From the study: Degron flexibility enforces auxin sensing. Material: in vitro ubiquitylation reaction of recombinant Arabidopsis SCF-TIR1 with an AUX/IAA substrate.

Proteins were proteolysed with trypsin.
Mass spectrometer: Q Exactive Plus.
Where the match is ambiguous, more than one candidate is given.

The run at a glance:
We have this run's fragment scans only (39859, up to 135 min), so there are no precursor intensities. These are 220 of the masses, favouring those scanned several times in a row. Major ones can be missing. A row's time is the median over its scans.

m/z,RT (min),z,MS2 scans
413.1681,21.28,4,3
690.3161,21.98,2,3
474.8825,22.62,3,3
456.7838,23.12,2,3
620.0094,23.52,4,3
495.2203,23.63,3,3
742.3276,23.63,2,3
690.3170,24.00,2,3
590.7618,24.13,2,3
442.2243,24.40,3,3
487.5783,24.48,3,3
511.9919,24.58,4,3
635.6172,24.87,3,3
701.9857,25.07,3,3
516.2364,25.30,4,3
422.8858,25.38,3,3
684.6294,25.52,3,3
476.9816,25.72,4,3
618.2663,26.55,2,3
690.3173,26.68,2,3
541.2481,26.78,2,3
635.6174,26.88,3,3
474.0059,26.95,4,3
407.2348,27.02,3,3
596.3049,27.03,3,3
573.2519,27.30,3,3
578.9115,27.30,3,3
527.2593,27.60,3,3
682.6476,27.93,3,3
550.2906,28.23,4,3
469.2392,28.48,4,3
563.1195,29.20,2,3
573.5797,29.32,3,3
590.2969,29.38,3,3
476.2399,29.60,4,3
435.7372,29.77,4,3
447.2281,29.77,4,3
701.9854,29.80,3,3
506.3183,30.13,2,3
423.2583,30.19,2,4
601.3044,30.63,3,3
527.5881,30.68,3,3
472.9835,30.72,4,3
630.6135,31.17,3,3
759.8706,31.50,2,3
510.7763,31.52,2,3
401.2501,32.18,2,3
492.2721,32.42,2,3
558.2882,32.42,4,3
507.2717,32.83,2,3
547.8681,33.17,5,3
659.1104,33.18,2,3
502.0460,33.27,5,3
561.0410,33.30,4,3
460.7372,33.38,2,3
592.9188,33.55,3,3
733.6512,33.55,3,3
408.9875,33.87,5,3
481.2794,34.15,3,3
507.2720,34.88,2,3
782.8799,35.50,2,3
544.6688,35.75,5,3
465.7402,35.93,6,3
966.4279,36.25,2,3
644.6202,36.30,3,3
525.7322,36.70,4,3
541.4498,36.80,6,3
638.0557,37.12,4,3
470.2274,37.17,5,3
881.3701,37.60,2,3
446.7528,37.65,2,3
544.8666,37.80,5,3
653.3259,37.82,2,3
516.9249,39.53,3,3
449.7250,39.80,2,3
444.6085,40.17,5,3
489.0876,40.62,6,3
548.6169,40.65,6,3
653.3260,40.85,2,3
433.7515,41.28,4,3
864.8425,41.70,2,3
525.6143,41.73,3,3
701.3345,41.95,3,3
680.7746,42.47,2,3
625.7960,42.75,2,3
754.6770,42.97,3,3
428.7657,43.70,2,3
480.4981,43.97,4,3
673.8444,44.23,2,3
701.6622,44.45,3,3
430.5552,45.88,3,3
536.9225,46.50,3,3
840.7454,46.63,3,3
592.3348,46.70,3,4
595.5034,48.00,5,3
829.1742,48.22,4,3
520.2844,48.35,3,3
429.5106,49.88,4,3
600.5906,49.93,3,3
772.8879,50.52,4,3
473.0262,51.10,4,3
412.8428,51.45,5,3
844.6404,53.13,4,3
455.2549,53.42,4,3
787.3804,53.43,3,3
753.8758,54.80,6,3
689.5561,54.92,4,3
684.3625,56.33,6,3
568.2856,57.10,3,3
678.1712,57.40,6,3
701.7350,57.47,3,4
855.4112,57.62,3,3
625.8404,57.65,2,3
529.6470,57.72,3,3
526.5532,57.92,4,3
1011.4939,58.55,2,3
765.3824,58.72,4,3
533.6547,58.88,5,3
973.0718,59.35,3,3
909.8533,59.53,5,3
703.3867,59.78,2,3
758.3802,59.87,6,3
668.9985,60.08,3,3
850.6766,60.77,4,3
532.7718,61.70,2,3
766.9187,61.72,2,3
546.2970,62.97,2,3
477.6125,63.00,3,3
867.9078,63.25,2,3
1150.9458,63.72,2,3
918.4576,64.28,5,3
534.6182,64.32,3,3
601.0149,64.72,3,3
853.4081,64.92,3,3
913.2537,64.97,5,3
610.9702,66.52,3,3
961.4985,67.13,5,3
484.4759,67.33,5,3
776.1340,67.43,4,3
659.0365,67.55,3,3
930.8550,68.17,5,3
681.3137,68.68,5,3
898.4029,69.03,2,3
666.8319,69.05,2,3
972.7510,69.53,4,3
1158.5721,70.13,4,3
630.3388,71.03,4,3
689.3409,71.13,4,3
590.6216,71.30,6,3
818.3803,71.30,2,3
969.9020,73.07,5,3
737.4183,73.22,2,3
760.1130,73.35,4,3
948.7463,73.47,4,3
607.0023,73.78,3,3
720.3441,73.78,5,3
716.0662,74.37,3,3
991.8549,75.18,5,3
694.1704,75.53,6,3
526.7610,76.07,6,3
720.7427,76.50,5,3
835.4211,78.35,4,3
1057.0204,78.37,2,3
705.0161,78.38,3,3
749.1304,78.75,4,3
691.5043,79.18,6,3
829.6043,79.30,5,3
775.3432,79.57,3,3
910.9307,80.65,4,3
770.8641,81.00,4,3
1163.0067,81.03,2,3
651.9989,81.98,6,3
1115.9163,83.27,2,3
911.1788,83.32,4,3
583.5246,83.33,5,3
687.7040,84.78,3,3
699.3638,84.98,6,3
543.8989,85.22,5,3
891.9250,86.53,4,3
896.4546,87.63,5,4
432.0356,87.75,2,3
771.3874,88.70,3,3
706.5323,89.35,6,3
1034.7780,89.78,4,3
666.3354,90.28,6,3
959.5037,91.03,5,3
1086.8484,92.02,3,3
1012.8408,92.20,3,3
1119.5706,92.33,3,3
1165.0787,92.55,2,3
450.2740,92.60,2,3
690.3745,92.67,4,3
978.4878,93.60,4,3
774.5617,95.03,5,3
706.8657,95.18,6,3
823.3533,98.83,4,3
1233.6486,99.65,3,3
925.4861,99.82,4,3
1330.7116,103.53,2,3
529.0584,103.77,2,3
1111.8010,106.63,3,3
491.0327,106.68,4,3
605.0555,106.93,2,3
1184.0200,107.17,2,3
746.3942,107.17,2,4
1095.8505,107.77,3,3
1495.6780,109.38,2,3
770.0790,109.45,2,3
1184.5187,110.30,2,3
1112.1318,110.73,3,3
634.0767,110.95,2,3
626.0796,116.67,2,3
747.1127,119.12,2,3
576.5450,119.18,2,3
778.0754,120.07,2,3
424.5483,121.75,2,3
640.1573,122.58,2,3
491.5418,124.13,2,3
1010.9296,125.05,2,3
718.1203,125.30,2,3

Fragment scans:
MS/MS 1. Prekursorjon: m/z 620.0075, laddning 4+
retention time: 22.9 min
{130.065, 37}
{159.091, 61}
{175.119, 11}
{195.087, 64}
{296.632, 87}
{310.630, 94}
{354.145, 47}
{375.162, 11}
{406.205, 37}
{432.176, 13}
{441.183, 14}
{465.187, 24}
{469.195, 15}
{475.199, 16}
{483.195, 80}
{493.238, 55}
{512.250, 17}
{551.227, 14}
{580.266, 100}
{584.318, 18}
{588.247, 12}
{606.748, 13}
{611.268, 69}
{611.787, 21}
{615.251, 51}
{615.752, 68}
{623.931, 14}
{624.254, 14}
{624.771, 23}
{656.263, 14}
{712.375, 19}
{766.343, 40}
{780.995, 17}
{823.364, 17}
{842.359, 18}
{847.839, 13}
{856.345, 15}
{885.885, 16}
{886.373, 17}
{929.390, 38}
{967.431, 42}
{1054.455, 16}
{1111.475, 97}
Marked peaks:
175.12	y1
406.21	y4
493.24	y5
580.27	y6
766.34	y7
823.36	y8
967.43	y10
1054.46	y11
1111.48	y12
624.77	y13++
842.36	y17++
885.89	y18++
929.39	y19++
195.09	b2
483.20	b6
310.63	b7++
354.15	b8++
441.18	b10++
551.23	b12++
615.25	b13++
475.20	b15+++
856.35	b19++
375.16	y7-NH3++
465.19	b6-H2O
432.18	b10-H2O++
847.84	b19-NH3++
615.75	precursor-NH3++++
159.09	imm(W)
Putative IDs:
* HGSGSGHSSSYGQHGSGSGWSSSSGR, probability 99%
From: Hornerin (HRNR, Q86YZ3, Homo sapiens), a common contaminant

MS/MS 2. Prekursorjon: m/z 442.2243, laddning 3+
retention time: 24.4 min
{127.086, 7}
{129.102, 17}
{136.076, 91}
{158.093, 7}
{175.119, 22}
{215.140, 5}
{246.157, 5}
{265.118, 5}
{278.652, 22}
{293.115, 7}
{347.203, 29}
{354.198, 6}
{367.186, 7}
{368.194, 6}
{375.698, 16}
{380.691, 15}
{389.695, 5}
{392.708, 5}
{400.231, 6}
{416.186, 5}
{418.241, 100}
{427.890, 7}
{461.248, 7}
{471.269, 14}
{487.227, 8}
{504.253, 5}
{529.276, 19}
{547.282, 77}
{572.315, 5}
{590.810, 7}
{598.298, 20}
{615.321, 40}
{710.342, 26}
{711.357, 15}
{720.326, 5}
Marked peaks:
175.12	y1
246.16	y2
347.20	y3
418.24	y4
547.28	y5
710.34	y6
590.81	y10++
416.19	b3
487.23	b4
615.32	b5
389.70	b6++
158.09	y1-NH3
400.23	y4-H2O
529.28	y5-H2O
598.30	b5-NH3
380.69	b6-H2O++
265.12	YE-CO internal
293.12	YE internal
471.27	DRAK internal
136.08	imm(Y)
Putative IDs:
* [Carbamyl]-TDRAKYEATAR, probability 90%
From: Ubiquitin-conjugating enzyme E2 8 (UBC8, P35131)

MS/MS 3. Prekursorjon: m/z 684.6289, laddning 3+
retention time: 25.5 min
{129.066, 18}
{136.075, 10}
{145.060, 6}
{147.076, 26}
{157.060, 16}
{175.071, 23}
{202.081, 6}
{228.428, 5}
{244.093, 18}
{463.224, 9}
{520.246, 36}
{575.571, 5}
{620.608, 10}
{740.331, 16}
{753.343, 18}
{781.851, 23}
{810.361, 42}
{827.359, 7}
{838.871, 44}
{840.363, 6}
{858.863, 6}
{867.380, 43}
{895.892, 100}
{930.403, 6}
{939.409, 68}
Marked peaks:
463.22	y5
520.25	y6
740.33	y8
827.36	y9
753.34	y16++
781.85	y17++
810.36	y18++
838.87	y19++
867.38	y20++
895.89	y21++
939.41	y22++
175.07	b2
858.86	y20-NH3++
930.40	y22-H2O++
157.06	b2-H2O
244.09	b3-H2O
147.08	a2
145.06	SG internal
202.08	SGG internal
136.08	imm(Y)
Putative IDs:
* SSSGGGGGGGRFSSSSGYGGGSSR, probability 90%
From: Keratin, type I cytoskeletal 9 (KRT9, P35527, Homo sapiens) (or a close relative), a common contaminant

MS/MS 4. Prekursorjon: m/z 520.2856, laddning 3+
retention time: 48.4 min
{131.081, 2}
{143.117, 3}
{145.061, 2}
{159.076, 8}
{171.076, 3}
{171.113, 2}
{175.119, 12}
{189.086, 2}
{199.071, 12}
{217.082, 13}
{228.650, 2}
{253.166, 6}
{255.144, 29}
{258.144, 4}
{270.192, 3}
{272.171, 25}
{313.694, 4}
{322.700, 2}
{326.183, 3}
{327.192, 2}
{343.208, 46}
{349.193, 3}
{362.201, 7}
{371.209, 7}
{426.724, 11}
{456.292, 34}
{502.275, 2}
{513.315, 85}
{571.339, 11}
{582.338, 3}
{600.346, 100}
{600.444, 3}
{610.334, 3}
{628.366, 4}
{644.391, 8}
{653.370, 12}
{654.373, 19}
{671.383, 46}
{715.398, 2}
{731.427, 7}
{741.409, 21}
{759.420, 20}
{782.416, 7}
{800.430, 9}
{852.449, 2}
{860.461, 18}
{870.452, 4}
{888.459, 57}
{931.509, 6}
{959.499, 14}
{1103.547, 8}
Marked peaks:
175.12	y1
272.17	y2
343.21	y3
456.29	y4
228.65	y4++
513.32	y5
600.35	y6
671.38	y7
800.43	y8
270.19	b2
571.34	b5
759.42	b7
888.46	b8
959.50	b9
1103.55	b11
255.14	y2-NH3
326.18	y3-NH3
582.34	y6-H2O
653.37	y7-H2O
327.19	y7-H2O++
782.42	y8-H2O
253.17	b2-NH3
654.37	b6-H2O
741.41	b7-H2O
371.21	b7-H2O++
870.45	b8-H2O
731.43	a7
860.46	a8
131.08	GT-CO internal
143.12	GL-CO internal
145.06	SG internal
159.08	GT internal
171.08	TS-H2O internal
171.11	GL internal
189.09	TS internal
199.07	SE-H2O internal
217.08	SE internal
258.14	SGL internal
Putative IDs:
* LRIMGTSEASGLAPR, probability 99%
From: Auxin-responsive protein IAA12 (IAA12, Q38830)

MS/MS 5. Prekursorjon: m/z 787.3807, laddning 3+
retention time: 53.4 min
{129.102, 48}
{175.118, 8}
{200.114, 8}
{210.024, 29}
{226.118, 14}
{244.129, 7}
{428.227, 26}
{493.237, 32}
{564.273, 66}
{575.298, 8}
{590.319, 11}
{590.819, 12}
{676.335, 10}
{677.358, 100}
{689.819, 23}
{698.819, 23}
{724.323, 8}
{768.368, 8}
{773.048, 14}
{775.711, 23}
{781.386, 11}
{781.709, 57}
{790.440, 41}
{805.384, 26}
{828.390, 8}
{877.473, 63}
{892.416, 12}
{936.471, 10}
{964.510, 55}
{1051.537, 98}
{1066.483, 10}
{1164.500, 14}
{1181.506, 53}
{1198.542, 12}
Marked peaks:
175.12	y1
493.24	y5
564.27	y6
677.36	y7
790.44	y8
877.47	y9
964.51	y10
1051.54	y11
590.32	y12++
200.11	b1
428.23	b3
575.30	b4
676.34	b5
805.38	b6
892.42	b7
1066.48	b9
1181.51	b10
698.82	b12++
689.82	b12-H2O++
781.39	precursor-H2O+++
781.71	precursor-NH3+++
244.13	DK internal
590.82	y12++ isotope
Putative IDs:
* [Carbamyl]-RIDFTESSSDKSSSILASGSSR, probability 85%
From: Ubiquitin-activating enzyme E1 1 (UBA1, P93028)

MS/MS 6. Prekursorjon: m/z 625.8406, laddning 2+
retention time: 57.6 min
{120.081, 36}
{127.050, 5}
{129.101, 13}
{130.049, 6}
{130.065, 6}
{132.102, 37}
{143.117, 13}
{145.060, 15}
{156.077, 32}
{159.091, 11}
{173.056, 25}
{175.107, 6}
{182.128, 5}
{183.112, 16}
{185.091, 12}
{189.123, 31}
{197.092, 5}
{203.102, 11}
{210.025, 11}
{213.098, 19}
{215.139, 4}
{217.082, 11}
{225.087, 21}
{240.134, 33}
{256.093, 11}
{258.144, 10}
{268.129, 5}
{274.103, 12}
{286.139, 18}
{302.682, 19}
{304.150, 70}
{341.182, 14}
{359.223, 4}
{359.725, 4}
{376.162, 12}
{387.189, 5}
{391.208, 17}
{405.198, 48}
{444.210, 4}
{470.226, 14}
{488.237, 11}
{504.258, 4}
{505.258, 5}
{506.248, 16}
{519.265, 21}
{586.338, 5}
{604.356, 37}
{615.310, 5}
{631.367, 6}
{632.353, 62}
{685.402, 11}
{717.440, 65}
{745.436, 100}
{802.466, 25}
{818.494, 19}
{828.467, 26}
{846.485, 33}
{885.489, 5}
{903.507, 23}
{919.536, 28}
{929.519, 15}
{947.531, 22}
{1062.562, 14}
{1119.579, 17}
Marked peaks:
132.10	y1
189.12	y2
304.15	y3
405.20	y4
506.25	y5
391.21	b3
519.27	b4
632.35	b5
745.44	b6
846.49	b7
947.53	b8
1062.56	b9
1119.58	b10
286.14	y3-H2O
387.19	y4-H2O
488.24	y5-H2O
828.47	b7-H2O
929.52	b8-H2O
604.36	a5
717.44	a6
818.49	a7
919.54	a8
145.06	N[Deamidated]G-CO internal
173.06	N[Deamidated]G internal
175.11	TT-CO internal
185.09	TT-H2O internal
203.10	TT internal
215.14	IT internal
217.08	TN[Deamidated] internal
256.09	TN[Deamidated]G-H2O internal
274.10	TN[Deamidated]G internal
120.08	imm(F)
Putative IDs:
* FSRQIITTN[Deamidated]GL, probability 99%
From: Protein TRANSPORT INHIBITOR RESPONSE 1 (TIR1, Q570C0)

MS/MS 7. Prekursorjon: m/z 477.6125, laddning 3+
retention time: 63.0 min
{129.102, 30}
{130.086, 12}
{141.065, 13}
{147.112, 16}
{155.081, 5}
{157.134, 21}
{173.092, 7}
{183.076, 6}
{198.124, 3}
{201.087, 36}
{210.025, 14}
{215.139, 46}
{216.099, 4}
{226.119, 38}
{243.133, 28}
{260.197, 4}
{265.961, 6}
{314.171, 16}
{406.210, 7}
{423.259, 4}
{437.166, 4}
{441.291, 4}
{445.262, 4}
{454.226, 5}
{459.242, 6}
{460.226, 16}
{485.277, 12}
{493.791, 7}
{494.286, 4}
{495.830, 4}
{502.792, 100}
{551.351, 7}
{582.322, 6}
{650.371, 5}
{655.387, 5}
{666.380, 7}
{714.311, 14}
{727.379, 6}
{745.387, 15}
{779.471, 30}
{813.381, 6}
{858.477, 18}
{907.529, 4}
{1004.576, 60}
Marked peaks:
147.11	y1
260.20	y2
423.26	y3
551.35	y4
666.38	y5
779.47	y6
907.53	y7
1004.58	y8
502.79	y8++
243.13	b2
314.17	b3
129.10	y1-H2O
130.09	y1-NH3
445.26	y7-H2O++
493.79	y8-H2O++
650.37	y11-H2O++
215.14	a2
173.09	EA-CO internal
183.08	EA-H2O internal
198.12	PQ-CO internal
201.09	EA internal
226.12	PQ internal
454.23	PQID internal
582.32	PQIDK internal
745.39	PQIDKY internal
Putative IDs:
* IEAIPQIDKYLK, probability 99%
From: Glutathione S-transferase class-mu 26 kDa isozyme (P08515, Schistosoma japonicum)

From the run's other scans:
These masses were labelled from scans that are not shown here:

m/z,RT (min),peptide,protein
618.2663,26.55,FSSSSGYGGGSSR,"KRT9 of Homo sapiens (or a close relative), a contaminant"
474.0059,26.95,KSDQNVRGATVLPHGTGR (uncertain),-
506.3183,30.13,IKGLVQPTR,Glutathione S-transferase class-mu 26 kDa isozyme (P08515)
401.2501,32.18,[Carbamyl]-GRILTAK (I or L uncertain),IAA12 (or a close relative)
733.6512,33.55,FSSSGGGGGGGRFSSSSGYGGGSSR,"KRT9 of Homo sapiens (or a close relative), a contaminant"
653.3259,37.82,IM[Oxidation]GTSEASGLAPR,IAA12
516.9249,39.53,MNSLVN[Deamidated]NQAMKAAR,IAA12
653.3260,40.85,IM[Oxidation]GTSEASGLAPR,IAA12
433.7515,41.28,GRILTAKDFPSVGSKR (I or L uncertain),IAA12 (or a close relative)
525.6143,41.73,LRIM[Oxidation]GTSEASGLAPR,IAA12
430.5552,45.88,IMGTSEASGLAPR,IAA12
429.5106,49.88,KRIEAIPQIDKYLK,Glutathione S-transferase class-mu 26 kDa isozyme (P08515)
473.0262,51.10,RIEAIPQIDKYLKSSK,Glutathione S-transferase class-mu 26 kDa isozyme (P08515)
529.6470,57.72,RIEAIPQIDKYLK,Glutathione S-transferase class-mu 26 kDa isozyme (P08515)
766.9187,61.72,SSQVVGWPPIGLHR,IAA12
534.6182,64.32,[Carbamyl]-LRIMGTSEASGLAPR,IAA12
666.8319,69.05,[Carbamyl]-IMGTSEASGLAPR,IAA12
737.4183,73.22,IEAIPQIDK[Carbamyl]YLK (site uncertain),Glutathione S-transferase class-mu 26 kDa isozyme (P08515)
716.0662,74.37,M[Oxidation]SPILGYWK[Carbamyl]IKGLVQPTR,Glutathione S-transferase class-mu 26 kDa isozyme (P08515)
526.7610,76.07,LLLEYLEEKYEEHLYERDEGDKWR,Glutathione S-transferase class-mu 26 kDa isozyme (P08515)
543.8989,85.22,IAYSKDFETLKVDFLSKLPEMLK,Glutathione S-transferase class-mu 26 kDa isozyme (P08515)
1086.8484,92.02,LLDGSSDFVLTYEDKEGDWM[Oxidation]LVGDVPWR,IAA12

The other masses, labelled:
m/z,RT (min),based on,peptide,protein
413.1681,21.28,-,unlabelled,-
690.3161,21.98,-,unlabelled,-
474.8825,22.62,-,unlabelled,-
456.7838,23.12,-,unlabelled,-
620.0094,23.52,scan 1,HGSGSGHSSSYGQHGSGSGWSSSSGR,"HRNR of Homo sapiens, a contaminant"
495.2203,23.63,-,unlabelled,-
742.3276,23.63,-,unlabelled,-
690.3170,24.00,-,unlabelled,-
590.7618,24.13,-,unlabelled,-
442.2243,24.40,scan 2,[Carbamyl]-TDRAKYEATAR,UBC8
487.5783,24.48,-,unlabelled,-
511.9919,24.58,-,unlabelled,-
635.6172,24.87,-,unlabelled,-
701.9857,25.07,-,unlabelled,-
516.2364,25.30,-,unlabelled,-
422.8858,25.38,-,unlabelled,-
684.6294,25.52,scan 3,SSSGGGGGGGRFSSSSGYGGGSSR,"KRT9 of Homo sapiens (or a close relative), a contaminant"
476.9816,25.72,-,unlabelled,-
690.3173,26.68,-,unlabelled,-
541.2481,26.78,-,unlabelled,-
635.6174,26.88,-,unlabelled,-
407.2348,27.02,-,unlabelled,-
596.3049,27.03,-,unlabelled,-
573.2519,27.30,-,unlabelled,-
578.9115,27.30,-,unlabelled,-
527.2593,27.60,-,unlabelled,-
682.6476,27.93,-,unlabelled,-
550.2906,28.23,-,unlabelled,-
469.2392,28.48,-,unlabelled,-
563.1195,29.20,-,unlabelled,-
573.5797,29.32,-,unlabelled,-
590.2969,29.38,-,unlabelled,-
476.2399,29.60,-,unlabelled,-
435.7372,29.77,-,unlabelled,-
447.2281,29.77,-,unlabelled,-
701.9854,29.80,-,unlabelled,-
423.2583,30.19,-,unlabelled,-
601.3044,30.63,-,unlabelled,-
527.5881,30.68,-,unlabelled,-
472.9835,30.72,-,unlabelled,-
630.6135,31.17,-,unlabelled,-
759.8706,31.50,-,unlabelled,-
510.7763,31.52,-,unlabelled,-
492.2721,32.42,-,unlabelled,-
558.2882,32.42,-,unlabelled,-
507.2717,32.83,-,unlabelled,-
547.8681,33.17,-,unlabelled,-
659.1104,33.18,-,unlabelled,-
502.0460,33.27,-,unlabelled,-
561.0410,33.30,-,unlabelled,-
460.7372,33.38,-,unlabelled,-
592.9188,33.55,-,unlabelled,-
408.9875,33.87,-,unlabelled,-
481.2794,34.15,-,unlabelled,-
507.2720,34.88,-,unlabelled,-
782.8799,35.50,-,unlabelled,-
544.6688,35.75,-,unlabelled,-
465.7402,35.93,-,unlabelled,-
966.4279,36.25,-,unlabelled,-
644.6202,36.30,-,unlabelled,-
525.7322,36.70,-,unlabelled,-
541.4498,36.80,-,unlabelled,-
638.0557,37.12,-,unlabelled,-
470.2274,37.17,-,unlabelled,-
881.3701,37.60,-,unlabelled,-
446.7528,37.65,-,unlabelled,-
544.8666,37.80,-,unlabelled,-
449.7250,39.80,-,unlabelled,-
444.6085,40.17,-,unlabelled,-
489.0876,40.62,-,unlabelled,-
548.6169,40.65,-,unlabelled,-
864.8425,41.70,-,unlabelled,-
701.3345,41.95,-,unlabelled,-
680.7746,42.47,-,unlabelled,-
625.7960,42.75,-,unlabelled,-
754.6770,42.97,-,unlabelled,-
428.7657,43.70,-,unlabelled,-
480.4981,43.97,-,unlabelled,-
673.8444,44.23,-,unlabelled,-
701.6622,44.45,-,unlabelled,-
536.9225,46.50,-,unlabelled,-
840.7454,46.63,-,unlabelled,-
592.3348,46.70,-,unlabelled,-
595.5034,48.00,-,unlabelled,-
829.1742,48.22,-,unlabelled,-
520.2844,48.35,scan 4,LRIMGTSEASGLAPR,IAA12
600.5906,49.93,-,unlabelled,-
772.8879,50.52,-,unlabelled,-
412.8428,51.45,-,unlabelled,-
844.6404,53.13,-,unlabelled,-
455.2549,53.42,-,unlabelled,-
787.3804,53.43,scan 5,[Carbamyl]-RIDFTESSSDKSSSILASGSSR,UBA1
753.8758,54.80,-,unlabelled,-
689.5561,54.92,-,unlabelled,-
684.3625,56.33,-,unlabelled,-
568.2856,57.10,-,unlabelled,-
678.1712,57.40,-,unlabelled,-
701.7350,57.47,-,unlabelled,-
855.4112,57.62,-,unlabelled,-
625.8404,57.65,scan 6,FSRQIITTN[Deamidated]GL,TIR1
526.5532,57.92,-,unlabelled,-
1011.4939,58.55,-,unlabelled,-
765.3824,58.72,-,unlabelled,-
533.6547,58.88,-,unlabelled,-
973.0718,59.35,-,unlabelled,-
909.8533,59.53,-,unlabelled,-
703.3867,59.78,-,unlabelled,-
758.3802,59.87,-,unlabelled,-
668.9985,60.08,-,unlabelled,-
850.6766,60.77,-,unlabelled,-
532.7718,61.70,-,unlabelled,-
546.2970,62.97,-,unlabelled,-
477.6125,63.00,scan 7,IEAIPQIDKYLK,Glutathione S-transferase class-mu 26 kDa isozyme (P08515)
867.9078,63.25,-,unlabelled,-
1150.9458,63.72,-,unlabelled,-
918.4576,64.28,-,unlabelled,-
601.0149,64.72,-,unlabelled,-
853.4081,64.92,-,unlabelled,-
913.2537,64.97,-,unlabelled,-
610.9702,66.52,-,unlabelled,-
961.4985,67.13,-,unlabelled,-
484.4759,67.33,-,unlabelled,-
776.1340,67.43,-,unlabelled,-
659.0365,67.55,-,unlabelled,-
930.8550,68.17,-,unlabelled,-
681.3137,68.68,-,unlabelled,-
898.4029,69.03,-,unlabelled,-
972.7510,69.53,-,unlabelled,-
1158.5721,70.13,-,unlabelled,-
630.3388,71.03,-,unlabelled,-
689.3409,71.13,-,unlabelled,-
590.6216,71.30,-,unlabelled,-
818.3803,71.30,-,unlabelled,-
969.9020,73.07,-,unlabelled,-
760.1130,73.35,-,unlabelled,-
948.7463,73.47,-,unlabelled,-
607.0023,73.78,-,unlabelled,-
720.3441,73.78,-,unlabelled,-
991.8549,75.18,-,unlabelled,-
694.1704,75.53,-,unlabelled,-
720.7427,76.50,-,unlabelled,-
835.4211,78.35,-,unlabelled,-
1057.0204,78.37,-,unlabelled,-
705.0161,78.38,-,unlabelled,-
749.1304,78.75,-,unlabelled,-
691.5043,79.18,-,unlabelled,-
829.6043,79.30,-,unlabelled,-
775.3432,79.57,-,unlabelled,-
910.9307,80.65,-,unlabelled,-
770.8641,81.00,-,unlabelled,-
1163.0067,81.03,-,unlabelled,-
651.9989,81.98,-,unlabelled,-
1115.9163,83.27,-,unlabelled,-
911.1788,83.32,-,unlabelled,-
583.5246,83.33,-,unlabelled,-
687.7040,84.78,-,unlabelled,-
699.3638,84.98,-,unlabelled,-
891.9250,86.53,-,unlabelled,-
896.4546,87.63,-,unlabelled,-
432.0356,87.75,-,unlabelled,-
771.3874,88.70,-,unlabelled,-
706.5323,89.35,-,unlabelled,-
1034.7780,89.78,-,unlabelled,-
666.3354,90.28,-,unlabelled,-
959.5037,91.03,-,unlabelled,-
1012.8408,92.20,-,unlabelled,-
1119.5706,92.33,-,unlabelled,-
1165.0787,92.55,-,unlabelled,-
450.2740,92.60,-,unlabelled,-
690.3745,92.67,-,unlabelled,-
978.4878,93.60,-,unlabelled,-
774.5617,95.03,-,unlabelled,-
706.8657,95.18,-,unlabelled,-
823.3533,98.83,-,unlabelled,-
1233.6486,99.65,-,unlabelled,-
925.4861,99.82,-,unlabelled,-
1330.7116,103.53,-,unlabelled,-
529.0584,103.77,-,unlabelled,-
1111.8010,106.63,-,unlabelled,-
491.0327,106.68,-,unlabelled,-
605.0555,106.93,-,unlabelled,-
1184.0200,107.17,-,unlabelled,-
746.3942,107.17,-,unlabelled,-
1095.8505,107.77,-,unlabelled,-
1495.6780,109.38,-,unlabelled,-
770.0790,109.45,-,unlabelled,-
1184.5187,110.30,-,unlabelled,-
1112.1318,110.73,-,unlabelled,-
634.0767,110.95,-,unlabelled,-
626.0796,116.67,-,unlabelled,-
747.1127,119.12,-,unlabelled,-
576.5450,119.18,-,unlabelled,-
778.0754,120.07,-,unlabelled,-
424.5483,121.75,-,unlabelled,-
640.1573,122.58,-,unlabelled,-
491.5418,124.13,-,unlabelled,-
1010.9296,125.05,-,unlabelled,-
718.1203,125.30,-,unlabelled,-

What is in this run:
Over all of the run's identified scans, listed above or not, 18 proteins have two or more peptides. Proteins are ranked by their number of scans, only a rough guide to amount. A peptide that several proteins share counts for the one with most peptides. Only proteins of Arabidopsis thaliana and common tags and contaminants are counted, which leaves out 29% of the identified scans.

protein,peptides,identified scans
"Auxin-responsive protein IAA12 (IAA12, Q38830)",80,512
"Glutathione S-transferase class-mu 26 kDa isozyme (P08515, Schistosoma japonicum)",38,237
"Ubiquitin-activating enzyme E1 1 (UBA1, P93028)",53,107
"Protein TRANSPORT INHIBITOR RESPONSE 1 (TIR1, Q570C0)",19,57
"Keratin, type II cytoskeletal 1 (KRT1, P04264, Homo sapiens), a common contaminant",32,47
"Keratin, type I cytoskeletal 9 (KRT9, P35527, Homo sapiens), a common contaminant",25,39
"Trypsin (P00761, Sus scrofa), a common contaminant",8,35
"Keratin, type II cytoskeletal 2 epidermal (KRT2, P35908, Homo sapiens), a common contaminant",11,17
"Keratin, type II cytoskeletal 5 (KRT5, P13647, Homo sapiens), a common contaminant",8,9
"Keratin, type I cytoskeletal 14 (KRT14, P02533, Homo sapiens), a common contaminant",8,9
"Hornerin (HRNR, Q86YZ3, Homo sapiens), a common contaminant",7,9
"Keratin, type I cytoskeletal 10 (KRT10, P13645, Homo sapiens), a common contaminant",7,8
"Ubiquitin-conjugating enzyme E2 8 (UBC8, P35131)",4,8
"Albumin (ALB, P02769, Bos taurus), a common contaminant",3,7
"SKP1-like protein 1A (SKP1A, Q39255)",3,4
"Keratin, type II cytoskeletal 6A (KRT6A, P02538, Homo sapiens), a common contaminant",3,3
"Maltose/maltodextrin-binding periplasmic protein (malE, P0AEX9, Escherichia coli)",3,3
"Beta-galactosidase (lacZ, P00722, Escherichia coli)",2,3